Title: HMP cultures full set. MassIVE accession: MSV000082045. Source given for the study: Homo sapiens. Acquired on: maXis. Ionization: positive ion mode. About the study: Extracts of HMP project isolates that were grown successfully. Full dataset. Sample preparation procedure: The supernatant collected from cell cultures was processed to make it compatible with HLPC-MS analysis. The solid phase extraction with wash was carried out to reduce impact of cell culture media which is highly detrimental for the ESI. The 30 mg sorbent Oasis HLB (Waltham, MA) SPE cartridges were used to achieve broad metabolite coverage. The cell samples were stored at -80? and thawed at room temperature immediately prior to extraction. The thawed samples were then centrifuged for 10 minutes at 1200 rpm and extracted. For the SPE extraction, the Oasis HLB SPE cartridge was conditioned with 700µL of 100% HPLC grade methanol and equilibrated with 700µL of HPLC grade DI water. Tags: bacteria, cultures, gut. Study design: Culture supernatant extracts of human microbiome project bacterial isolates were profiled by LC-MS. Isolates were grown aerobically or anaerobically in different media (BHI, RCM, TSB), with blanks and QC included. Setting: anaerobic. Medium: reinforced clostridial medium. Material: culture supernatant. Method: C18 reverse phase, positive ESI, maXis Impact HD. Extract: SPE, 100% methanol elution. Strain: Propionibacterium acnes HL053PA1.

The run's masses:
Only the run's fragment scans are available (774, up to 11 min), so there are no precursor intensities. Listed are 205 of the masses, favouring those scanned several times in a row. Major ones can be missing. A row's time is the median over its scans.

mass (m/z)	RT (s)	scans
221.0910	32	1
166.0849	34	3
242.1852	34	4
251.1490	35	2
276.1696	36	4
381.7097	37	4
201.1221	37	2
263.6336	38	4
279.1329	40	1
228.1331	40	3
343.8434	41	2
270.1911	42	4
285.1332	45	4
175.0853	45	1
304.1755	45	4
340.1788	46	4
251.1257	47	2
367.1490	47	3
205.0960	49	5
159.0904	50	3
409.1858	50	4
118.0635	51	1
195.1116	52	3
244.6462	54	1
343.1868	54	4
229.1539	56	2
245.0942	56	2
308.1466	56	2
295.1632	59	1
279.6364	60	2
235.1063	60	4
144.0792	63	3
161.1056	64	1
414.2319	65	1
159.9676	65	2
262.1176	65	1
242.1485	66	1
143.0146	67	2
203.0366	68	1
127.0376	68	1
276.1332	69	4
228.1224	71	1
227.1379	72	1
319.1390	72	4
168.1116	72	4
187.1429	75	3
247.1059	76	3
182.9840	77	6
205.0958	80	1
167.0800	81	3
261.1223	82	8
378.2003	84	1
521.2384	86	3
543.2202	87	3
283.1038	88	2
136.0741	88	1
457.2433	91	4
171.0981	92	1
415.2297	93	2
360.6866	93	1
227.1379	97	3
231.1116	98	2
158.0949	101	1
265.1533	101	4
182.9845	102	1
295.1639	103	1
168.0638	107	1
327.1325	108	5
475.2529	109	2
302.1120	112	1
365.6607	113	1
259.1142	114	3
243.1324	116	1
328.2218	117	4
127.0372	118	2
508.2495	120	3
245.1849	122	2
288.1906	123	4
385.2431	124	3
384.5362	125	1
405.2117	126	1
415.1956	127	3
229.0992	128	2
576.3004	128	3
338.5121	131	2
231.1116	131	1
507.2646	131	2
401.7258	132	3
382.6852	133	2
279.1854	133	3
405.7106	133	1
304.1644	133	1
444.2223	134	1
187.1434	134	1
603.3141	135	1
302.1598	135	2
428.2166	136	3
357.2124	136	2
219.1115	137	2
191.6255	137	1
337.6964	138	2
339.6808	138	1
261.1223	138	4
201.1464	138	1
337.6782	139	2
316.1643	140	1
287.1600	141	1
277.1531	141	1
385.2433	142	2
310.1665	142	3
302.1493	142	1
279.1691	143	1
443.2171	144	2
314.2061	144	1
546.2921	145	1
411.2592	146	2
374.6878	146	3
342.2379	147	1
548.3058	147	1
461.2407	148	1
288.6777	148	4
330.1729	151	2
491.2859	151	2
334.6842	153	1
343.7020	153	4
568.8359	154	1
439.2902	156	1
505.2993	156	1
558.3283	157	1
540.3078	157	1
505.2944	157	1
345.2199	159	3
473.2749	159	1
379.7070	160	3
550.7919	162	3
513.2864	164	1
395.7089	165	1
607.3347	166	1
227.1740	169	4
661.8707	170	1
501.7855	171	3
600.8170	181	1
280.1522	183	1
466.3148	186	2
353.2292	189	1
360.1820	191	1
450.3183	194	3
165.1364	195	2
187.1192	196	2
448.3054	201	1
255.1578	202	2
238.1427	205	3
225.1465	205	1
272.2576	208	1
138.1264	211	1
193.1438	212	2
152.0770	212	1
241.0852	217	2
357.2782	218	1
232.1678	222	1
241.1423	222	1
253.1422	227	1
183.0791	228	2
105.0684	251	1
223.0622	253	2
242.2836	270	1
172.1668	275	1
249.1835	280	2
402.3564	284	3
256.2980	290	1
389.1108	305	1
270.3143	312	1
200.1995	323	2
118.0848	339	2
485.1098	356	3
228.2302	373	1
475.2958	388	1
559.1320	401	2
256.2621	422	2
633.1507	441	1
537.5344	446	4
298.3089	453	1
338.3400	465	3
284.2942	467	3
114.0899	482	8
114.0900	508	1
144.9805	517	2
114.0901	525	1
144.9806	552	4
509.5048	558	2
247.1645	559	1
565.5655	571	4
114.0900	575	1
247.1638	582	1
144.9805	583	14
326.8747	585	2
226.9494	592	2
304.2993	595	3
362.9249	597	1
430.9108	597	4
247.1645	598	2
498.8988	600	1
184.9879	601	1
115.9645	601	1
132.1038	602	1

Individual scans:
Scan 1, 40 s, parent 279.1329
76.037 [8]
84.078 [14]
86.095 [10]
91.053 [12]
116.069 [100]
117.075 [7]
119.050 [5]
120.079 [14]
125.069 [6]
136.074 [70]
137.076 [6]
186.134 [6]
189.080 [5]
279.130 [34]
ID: Likely tyrosyl-proline, NC(Cc1ccc(O)cc1)C(=O)N1CCCC1C(=O)O or a close isomer (C14H18N2O4, [M+H]+). Likely class: Carboxylic acids and derivatives.
Peak formulas, by exact mass:
  279.130 C14H19N2O4+ (precursor)
  125.069 C6H9N2O+
  116.069 C5H10NO2+
  91.053 C7H7+
Possible structures for C14H18N2O4 [M+H]+ (probability):
  0.43 tyrosyl-proline, NC(Cc1ccc(O)cc1)C(=O)N1CCCC1C(=O)O
  0.57 none of these

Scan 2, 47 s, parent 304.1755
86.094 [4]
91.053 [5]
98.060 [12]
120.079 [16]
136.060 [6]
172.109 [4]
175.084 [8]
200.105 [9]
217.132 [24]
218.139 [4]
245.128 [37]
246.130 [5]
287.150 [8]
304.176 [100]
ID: Likely N=C(N)NCCCC1NC(=O)C(Cc2ccccc2)NC1=O or a close isomer (C15H21N5O2, [M+H]+). Likely class: Carboxylic acids and derivatives.
Peak formulas, by exact mass:
  304.176 C15H22N5O2+ (precursor)
  287.150 C15H19N4O2+
  245.128 C14H17N2O2+
  218.139 C11H16N5+
  217.132 C13H17N2O+
  200.105 C11H12N4+•
  175.084 C8H9N5+•
  136.060 C5H6N5+
  98.060 C5H8NO+
  91.053 C7H7+

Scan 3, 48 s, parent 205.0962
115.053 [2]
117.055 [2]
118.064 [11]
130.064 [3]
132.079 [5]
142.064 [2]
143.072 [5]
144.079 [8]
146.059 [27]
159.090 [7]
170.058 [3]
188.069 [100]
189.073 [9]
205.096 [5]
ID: Putatively Tryptophan (C11H12N2O2, [M+H]+): NC(Cc1c[nH]c2ccccc12)C(=O)O Could also be O=C(O)CNCc1c[nH]c2ccccc12. Compound class: Organoheterocyclic compounds / Indoles and derivatives.
Peak formulas, by exact mass:
  205.096 C11H13N2O2+ (precursor)
  188.069 C11H10NO2+
  170.058 C11H8NO+
  159.090 C10H11N2+
  146.059 C9H8NO+
  142.064 C10H8N+
  130.064 C9H8N+
  118.064 C8H8N+
  115.053 C9H7+

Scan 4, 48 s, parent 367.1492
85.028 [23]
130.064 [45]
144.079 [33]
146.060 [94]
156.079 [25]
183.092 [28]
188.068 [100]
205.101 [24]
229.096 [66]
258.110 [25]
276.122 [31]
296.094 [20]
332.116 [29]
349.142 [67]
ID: Likely 1-beta-D-Glucopyranosyl-L-tryptophan, NC(Cc1cn(C2OC(CO)C(O)C(O)C2O)c2ccccc12)C(=O)O or a close isomer (C17H22N2O7, [M+H]+).
Peak formulas, by exact mass:
  276.122 C15H18NO4+
  229.096 C13H13N2O2+
  205.101 C16H13+
  183.092 C12H11N2+
  146.060 C9H8NO+
  144.079 C10H10N+
  130.064 C9H8N+
  85.028 C4H5O2+

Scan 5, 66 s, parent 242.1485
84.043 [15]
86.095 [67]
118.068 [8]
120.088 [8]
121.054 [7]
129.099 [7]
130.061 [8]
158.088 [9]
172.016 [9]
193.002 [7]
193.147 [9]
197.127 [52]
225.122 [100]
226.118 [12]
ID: [M+H]+ of C11H19N3O3; a weak lead is CC(C)CC1NC(=O)C(CCC(N)=O)NC1=O or something close to it. Likely class: Carboxylic acids and derivatives.
Peak formulas, by exact mass:
  226.118 C10H16N3O3+
  225.122 C11H17N2O3+
  197.127 C10H17N2O2+
  130.061 C4H8N3O2+
  86.095 C5H12N+
  84.043 C4H6NO+

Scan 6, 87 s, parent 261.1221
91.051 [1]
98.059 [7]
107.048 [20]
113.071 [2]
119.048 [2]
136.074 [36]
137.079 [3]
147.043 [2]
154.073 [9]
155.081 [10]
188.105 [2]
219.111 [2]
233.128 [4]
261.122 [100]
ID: [M+H]+ of C14H16N2O3. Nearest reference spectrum cyclo(tyrosyl-prolyl), O=C1C(Cc2ccc(O)cc2)N=C(O)C2CCCN12; the fit is partial, so an isomer is as likely.
Peak formulas, by exact mass:
  261.122 C14H17N2O3+ (precursor)
  233.128 C13H17N2O2+
  188.105 C12H14NO+
  155.081 C7H11N2O2+
  154.073 C7H10N2O2+•
  147.043 C9H7O2+
  136.074 C8H10NO+
  119.048 C8H7O+
  113.071 C5H9N2O+
  107.048 C7H7O+
  98.059 C5H8NO+
  91.051 C2H7N2O2+

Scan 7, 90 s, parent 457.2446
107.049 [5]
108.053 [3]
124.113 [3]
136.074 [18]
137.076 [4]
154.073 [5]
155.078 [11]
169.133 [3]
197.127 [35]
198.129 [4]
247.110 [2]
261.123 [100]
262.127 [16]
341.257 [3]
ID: [M+H]+ of C24H32N4O5; a weak lead is Mabetailiamide, CC(C)C1NC(=O)C2CCCN2C(=O)C(Cc2ccc(O)cc2)NC(=O)C2CCCN2C1=O or something close to it. Likely class: Carboxylic acids and derivatives.
Peak formulas, by exact mass:
  261.123 C14H17N2O3+
  197.127 C10H17N2O2+
  107.049 C7H7O+

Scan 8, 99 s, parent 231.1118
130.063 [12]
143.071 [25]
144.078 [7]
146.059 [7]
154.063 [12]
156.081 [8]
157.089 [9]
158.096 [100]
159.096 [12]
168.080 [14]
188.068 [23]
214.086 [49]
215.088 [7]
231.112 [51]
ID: Neutral formula C13H14N2O2 ([M+H]+); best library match Tetrahydroharman-3-carboxylic acid, SMILES CC1NC(C(=O)O)Cc2c1[nH]c1ccccc21. Stereochemistry is not determined. Belongs to Harmala alkaloids.
Peak formulas, by exact mass:
  231.112 C13H15N2O2+ (precursor)
  214.086 C13H12NO2+
  168.080 C12H10N+
  158.096 C11H12N+
  156.081 C11H10N+
  146.059 C9H8NO+

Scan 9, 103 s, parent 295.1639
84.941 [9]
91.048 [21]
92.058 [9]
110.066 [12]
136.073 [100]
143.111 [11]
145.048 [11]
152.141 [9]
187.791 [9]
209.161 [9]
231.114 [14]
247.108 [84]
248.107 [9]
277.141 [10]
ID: [M+H]+ of C15H22N2O4; a weak lead is H-Tyr-Leu-OH, CC(C)CC(NC(=O)C(N)Cc1ccc(O)cc1)C(=O)O or something close to it. A better scan would help confirm this.
Peak formulas, by exact mass:
  247.108 C13H15N2O3+
  231.114 C13H15N2O2+
  145.048 C6H9O4+

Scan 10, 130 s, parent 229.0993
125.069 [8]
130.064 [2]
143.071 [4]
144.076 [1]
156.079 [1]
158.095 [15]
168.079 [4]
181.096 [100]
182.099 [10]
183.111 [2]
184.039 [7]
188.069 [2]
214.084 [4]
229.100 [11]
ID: [M+H]+ of C10H16N2O2S; a weak lead is cyclo(methionylpropyl), CSCCC1NC(=O)C2CCCN2C1=O or something close to it. Likely class: Carboxylic acids and derivatives.
Peak formulas, by exact mass:
  229.100 C10H17N2O2S+ (precursor)
  181.096 C9H13N2O2+
  125.069 C6H9N2O+

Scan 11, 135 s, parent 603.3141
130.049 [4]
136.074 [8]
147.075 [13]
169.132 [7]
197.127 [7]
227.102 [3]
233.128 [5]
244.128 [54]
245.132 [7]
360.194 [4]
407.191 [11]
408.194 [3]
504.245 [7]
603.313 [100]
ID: Likely CC(C)C(N)C(=O)N1CCCC1C(=O)NC(Cc1ccc(O)cc1)C(=O)N1CCCC1C(=O)NC(CCC(N)=O)C(=O)O or a close isomer (C29H42N6O8, [M+H]+). Likely class: Polypeptides.
Peak formulas, by exact mass:
  603.313 C29H43N6O8+ (precursor)
  504.245 C24H34N5O7+
  407.191 C19H27N4O6+
  360.194 C24H26NO2+
  244.128 C10H18N3O4+
  233.128 C13H17N2O2+
  197.127 C10H17N2O2+
  169.132 C9H17N2O+
  147.075 C5H11N2O3+
  130.049 C5H8NO3+

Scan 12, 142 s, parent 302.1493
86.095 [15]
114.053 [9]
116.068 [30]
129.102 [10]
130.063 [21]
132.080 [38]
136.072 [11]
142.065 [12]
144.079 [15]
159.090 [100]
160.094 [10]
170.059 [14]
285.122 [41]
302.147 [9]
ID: Likely trp-pro, NC(Cc1c[nH]c2ccccc12)C(=O)N1CCCC1C(=O)O or a close isomer (C16H19N3O3, [M+H]+). Likely class: Carboxylic acids and derivatives.
Peak formulas, by exact mass:
  302.147 C16H20N3O3+ (precursor)
  285.122 C16H17N2O3+
  170.059 C11H8NO+
  159.090 C10H11N2+
  142.065 C10H8N+
  136.072 C3H10N3O3+
  132.080 C9H10N+
  129.102 C6H13N2O+
  86.095 C5H12N+

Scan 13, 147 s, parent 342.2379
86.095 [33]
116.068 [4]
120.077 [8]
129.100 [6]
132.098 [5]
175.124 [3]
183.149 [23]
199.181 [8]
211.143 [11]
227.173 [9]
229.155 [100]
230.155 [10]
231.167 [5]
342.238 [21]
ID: [M+H]+ of C17H31N3O4: diprotin A, CCC(C)C(N)C(=O)N1CCCC1C(=O)NC(C(=O)O)C(C)CC, or an isomer much like it. Likely class: Carboxylic acids and derivatives.
Peak formulas, by exact mass:
  342.238 C17H32N3O4+ (precursor)
  230.155 C15H20NO+
  229.155 C11H21N2O3+
  211.143 C11H19N2O2+
  199.181 C11H23N2O+
  183.149 C10H19N2O+
  120.077 C3H10N3O2+
Possible structures for C17H31N3O4 [M+H]+ (probability):
  0.32 diprotin A, CCC(C)C(N)C(=O)N1CCCC1C(=O)NC(C(=O)O)C(C)CC
  0.06 Leu-Pro-Ile, CCC(C)C(NC(=O)C1CCCN1C(=O)C(N)CC(C)C)C(=O)O
  0.04 Ile-Pro-Leu, CCC(C)C(N)C(=O)N1CCCC1C(=O)NC(CC(C)C)C(=O)O
  0.03 Leu-Pro-Leu, CC(C)CC(N)C(=O)N1CCCC1C(=O)NC(CC(C)C)C(=O)O
  0.55 none of these

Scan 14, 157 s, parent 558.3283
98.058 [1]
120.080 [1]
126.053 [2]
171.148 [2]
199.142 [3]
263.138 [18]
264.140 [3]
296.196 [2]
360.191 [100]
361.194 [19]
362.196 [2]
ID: Likely CC(C)C(N)C(=O)NC(C(=O)N1CCCC1C(=O)N1CCCC1C(=O)NC(Cc1ccccc1)C(=O)O)C(C)C or a close isomer (C29H43N5O6, [M+H]+). Likely class: Polypeptides.
Peak formulas, by exact mass:
  360.191 C19H26N3O4+
  263.138 C14H19N2O3+

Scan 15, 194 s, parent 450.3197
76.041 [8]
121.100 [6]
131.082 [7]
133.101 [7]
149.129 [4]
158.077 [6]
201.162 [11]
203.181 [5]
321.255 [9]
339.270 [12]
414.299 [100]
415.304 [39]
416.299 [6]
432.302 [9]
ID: [M+H]+ of C26H43NO5: Glycoursodeoxycholic acid, CC(CCC(=O)NCC(=O)O)C1CCC2C3C(O)CC4CC(O)CCC4(C)C3CCC12C, or an isomer much like it. Likely class: Steroids and steroid derivatives.
Peak formulas, by exact mass:
  414.299 C26H40NO3+
  339.270 C24H35O+
  321.255 C24H33+
  201.162 C15H21+
  133.101 C10H13+
  121.100 C9H13+

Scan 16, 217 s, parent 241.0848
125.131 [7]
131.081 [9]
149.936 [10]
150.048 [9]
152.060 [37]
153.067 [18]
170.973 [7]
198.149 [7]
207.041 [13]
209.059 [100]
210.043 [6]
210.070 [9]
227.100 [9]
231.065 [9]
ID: Likely Methyl 2-benzoylbenzoate, COC(=O)c1ccccc1C(=O)c1ccccc1 (C15H12O3, [M+H]+). Likely class: Benzene and substituted derivatives. A better scan would help confirm this.
Peak formulas, by exact mass:
  209.059 C14H9O2+
Possible structures for C15H12O3 [M+H]+ (probability):
  0.72 Methyl 2-benzoylbenzoate, COC(=O)c1ccccc1C(=O)c1ccccc1
  0.28 none of these

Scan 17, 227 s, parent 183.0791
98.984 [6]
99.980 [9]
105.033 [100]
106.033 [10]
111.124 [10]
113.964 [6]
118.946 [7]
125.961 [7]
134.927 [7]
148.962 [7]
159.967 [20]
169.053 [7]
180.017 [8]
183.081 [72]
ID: Likely Benzophenone, O=C(c1ccccc1)c1ccccc1 (C13H10O, [M+H]+). A better scan would help confirm this.
Peak formulas, by exact mass:
  183.081 C13H11O+ (precursor)
  105.033 C7H5O+ benzoyl
Possible structures for C13H10O [M+H]+ (probability):
  0.85 Benzophenone, O=C(c1ccccc1)c1ccccc1
  0.15 none of these

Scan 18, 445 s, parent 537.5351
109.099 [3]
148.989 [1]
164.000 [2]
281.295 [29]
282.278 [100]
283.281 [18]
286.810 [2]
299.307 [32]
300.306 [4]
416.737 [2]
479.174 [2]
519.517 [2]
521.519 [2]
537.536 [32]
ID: [M+H]+ of C34H68N2O2; a weak lead is N-[2-(hexadecanoylamino)ethyl]hexadecanamide, CCCCCCCCCCCCCCCC(=O)NCCNC(=O)CCCCCCCCCCCCCCC or something close to it. Likely class: Fatty Acyls.
Peak formulas, by exact mass:
  537.536 C34H69N2O2+ (precursor)
  299.307 C18H39N2O+
  282.278 C18H36NO+
  281.295 C18H37N2+

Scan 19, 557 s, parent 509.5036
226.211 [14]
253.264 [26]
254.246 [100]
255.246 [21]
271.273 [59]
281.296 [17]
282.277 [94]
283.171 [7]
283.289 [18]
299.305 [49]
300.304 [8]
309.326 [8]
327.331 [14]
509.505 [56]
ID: Likely N-[2-(tetradecanoylamino)ethyl]hexadecanamide, CCCCCCCCCCCCCCCC(=O)NCCNC(=O)CCCCCCCCCCCCC or a close isomer (C32H64N2O2, [M+H]+). Likely class: Fatty Acyls.
Peak formulas, by exact mass:
  509.505 C32H65N2O2+ (precursor)
  309.326 C20H41N2+
  299.305 C18H39N2O+
  282.277 C18H36NO+
  281.296 C18H37N2+
  271.273 C16H35N2O+
  254.246 C16H32NO+
  253.264 C16H33N2+

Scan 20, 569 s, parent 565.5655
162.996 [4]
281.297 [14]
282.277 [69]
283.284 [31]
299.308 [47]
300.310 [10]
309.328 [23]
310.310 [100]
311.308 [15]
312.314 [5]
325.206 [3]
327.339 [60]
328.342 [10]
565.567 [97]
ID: Likely N-[2-(hexadecanoylamino)ethyl]octadecanamide, CCCCCCCCCCCCCCCCCC(=O)NCCNC(=O)CCCCCCCCCCCCCCC or a close isomer (C36H72N2O2, [M+H]+). Likely class: Fatty Acyls. A better scan would help confirm this.
Peak formulas, by exact mass:
  565.567 C36H73N2O2+ (precursor)
  327.339 C20H43N2O+
  310.310 C20H40NO+
  282.277 C18H36NO+

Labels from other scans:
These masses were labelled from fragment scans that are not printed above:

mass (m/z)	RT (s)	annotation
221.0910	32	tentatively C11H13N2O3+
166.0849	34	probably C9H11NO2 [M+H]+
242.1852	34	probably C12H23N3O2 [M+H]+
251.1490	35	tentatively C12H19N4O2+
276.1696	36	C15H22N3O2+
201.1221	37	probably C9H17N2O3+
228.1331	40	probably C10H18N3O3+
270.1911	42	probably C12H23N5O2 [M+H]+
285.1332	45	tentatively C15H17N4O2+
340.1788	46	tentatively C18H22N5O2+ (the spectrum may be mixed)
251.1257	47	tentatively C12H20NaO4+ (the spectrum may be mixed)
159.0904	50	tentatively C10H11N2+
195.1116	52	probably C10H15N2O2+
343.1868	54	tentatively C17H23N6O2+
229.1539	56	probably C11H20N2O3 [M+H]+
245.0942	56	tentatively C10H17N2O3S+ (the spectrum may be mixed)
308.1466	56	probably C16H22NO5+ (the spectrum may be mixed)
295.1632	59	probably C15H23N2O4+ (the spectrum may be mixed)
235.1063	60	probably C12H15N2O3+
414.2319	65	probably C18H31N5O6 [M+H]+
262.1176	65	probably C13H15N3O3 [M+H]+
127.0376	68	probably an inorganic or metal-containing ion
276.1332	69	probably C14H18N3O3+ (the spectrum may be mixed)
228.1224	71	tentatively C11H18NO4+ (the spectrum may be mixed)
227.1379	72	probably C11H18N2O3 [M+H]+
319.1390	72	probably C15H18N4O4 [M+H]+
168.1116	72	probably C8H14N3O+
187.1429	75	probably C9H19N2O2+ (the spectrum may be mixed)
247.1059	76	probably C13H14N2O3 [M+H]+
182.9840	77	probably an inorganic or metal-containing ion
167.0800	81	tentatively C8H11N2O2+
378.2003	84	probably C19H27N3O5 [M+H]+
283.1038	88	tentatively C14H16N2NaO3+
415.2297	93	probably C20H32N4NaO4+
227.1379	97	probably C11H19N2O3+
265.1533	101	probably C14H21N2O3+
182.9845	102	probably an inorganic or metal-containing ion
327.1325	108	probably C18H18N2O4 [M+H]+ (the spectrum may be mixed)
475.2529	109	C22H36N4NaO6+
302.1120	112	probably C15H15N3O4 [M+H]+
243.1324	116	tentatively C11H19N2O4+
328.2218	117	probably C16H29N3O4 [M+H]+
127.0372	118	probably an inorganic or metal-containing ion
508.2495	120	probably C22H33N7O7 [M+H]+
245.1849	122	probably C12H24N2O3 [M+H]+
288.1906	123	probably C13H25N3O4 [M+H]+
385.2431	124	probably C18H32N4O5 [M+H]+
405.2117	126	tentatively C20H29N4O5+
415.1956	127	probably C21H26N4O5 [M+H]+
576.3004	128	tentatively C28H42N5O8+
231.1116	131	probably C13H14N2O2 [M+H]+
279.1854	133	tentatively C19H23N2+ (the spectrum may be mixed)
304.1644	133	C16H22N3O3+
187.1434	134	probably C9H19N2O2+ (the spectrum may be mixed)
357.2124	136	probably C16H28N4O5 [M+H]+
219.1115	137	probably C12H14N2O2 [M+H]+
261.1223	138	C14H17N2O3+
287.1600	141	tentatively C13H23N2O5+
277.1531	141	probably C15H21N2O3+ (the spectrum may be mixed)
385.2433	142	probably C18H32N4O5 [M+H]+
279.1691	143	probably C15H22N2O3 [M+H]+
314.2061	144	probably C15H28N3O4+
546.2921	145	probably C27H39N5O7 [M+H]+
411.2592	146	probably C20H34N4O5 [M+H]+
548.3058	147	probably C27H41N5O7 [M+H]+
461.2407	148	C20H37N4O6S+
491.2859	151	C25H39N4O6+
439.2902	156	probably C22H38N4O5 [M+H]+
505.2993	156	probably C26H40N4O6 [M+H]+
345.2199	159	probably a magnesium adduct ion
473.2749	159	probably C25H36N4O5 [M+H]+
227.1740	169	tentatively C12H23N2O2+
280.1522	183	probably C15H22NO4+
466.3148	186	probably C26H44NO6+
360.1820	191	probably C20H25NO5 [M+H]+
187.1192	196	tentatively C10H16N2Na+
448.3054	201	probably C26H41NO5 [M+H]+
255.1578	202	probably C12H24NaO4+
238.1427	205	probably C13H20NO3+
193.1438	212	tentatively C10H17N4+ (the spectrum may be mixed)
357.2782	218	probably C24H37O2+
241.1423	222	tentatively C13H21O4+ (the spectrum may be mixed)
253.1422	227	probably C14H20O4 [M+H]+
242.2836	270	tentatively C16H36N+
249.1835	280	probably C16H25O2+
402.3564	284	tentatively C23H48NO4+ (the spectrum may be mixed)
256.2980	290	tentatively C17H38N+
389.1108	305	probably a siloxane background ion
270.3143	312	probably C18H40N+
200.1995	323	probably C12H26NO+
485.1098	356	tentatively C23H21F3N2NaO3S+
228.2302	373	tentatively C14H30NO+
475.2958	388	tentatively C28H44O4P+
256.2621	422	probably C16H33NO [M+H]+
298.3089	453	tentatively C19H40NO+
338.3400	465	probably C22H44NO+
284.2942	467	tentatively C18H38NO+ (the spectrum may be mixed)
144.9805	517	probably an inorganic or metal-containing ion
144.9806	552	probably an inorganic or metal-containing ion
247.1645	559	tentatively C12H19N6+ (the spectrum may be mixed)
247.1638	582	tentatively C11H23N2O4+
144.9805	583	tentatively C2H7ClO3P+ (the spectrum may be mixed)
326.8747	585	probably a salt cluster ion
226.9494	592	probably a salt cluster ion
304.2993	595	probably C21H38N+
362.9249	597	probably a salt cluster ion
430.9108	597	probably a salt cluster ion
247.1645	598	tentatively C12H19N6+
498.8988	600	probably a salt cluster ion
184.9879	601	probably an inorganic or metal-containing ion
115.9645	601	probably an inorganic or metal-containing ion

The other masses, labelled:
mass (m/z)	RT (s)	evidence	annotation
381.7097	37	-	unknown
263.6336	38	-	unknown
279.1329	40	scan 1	likely tyrosyl-proline or an isomer, C14H18N2O4 [M+H]+
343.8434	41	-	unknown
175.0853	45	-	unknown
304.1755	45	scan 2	likely N=C(N)NCCCC1NC(=O)C(Cc2ccccc2)NC1=O or an isomer, C15H21N5O2 [M+H]+
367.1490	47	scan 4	likely 1-beta-D-Glucopyranosyl-L-tryptophan or an isomer, C17H22N2O7 [M+H]+
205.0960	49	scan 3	putatively Tryptophan or an isomer, C11H12N2O2 [M+H]+
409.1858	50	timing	probably [2M+H]+ of the molecule that gives 205.0960 (putatively Tryptophan or an isomer)
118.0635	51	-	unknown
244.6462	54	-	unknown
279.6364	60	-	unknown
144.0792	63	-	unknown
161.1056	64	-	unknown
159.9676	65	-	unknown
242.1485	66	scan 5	tentatively CC(C)CC1NC(=O)C(CCC(N)=O)NC1=O or an isomer, C11H19N3O3 [M+H]+
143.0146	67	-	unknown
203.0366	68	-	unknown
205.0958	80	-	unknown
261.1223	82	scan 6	tentatively cyclo(tyrosyl-prolyl) or an isomer, C14H16N2O3 [M+H]+
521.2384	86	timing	probably [2M+H]+ of the molecule that gives 261.1223 (tentatively cyclo(tyrosyl-prolyl) or an isomer)
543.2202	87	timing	probably [2M+Na]+ of the molecule that gives 261.1223 (tentatively cyclo(tyrosyl-prolyl) or an isomer)
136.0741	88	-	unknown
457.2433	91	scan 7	tentatively Mabetailiamide or an isomer, C24H32N4O5 [M+H]+
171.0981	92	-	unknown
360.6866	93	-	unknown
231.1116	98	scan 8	putatively Tetrahydroharman-3-carboxylic acid, C13H14N2O2 [M+H]+
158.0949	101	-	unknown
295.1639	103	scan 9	tentatively H-Tyr-Leu-OH or an isomer, C15H22N2O4 [M+H]+
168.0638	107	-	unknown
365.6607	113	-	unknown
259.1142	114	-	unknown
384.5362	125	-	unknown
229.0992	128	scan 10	tentatively cyclo(methionylpropyl) or an isomer, C10H16N2O2S [M+H]+
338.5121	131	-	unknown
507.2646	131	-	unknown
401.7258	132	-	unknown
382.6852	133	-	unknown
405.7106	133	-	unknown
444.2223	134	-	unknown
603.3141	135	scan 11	likely CC(C)C(N)C(=O)N1CCCC1C(=O)NC(Cc1ccc(O)cc1)C(=O)N1CCCC1C(=O)NC(CCC(N)=O)C(=O)O or an isomer, C29H42N6O8 [M+H]+
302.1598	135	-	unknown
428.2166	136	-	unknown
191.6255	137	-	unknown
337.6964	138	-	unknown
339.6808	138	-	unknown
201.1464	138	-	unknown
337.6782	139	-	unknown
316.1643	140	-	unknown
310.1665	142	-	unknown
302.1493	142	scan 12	likely trp-pro or an isomer, C16H19N3O3 [M+H]+
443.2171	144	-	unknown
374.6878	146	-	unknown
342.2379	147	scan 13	diprotin A or an isomer, C17H31N3O4 [M+H]+
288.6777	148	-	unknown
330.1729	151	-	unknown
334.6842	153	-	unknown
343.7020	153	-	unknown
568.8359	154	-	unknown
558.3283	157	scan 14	likely CC(C)C(N)C(=O)NC(C(=O)N1CCCC1C(=O)N1CCCC1C(=O)NC(Cc1ccccc1)C(=O)O)C(C)C or an isomer, C29H43N5O6 [M+H]+
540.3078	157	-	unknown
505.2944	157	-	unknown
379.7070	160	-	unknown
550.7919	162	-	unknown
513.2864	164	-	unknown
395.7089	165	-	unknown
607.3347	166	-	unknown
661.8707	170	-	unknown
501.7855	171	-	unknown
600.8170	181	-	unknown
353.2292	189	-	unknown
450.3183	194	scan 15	Glycoursodeoxycholic acid or an isomer, C26H43NO5 [M+H]+
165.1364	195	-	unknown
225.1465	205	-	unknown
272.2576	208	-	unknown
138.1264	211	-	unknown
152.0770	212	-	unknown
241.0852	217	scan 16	likely Methyl 2-benzoylbenzoate, C15H12O3 [M+H]+, usually a lab contaminant
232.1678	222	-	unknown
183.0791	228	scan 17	likely Benzophenone, C13H10O [M+H]+, usually a lab contaminant
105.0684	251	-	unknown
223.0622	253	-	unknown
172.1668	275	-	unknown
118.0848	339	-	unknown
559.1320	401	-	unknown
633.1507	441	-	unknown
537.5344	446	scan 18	tentatively N-[2-(hexadecanoylamino)ethyl]hexadecanamide or an isomer, C34H68N2O2 [M+H]+, usually a lab contaminant
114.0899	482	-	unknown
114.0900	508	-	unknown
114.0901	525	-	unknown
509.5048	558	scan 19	likely N-[2-(tetradecanoylamino)ethyl]hexadecanamide or an isomer, C32H64N2O2 [M+H]+, usually a lab contaminant
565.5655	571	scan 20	likely N-[2-(hexadecanoylamino)ethyl]octadecanamide or an isomer, C36H72N2O2 [M+H]+, usually a lab contaminant
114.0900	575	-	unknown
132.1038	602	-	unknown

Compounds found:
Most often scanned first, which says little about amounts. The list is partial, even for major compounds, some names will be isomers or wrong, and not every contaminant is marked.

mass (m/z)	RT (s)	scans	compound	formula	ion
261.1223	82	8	tentatively cyclo(tyrosyl-prolyl) or an isomer	C14H16N2O3	[M+H]+
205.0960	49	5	putatively Tryptophan or an isomer	C11H12N2O2	[M+H]+
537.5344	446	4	tentatively N-[2-(hexadecanoylamino)ethyl]hexadecanamide or an isomer, usually a lab contaminant	C34H68N2O2	[M+H]+
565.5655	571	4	likely N-[2-(hexadecanoylamino)ethyl]octadecanamide or an isomer, usually a lab contaminant	C36H72N2O2	[M+H]+
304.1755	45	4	likely N=C(N)NCCCC1NC(=O)C(Cc2ccccc2)NC1=O or an isomer	C15H21N5O2	[M+H]+
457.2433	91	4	tentatively Mabetailiamide or an isomer	C24H32N4O5	[M+H]+
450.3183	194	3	Glycoursodeoxycholic acid or an isomer	C26H43NO5	[M+H]+
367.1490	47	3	likely 1-beta-D-Glucopyranosyl-L-tryptophan or an isomer	C17H22N2O7	[M+H]+
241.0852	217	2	likely Methyl 2-benzoylbenzoate, usually a lab contaminant	C15H12O3	[M+H]+
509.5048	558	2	likely N-[2-(tetradecanoylamino)ethyl]hexadecanamide or an isomer, usually a lab contaminant	C32H64N2O2	[M+H]+
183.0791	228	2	likely Benzophenone, usually a lab contaminant	C13H10O	[M+H]+
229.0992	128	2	tentatively cyclo(methionylpropyl) or an isomer	C10H16N2O2S	[M+H]+
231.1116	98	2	putatively Tetrahydroharman-3-carboxylic acid	C13H14N2O2	[M+H]+
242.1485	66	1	tentatively CC(C)CC1NC(=O)C(CCC(N)=O)NC1=O or an isomer	C11H19N3O3	[M+H]+
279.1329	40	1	likely tyrosyl-proline or an isomer	C14H18N2O4	[M+H]+
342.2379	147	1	diprotin A or an isomer	C17H31N3O4	[M+H]+
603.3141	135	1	likely CC(C)C(N)C(=O)N1CCCC1C(=O)NC(Cc1ccc(O)cc1)C(=O)N1CCCC1C(=O)NC(CCC(N)=O)C(=O)O or an isomer	C29H42N6O8	[M+H]+
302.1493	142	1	likely trp-pro or an isomer	C16H19N3O3	[M+H]+
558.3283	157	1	likely CC(C)C(N)C(=O)NC(C(=O)N1CCCC1C(=O)N1CCCC1C(=O)NC(Cc1ccccc1)C(=O)O)C(C)C or an isomer	C29H43N5O6	[M+H]+
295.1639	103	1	tentatively H-Tyr-Leu-OH or an isomer	C15H22N2O4	[M+H]+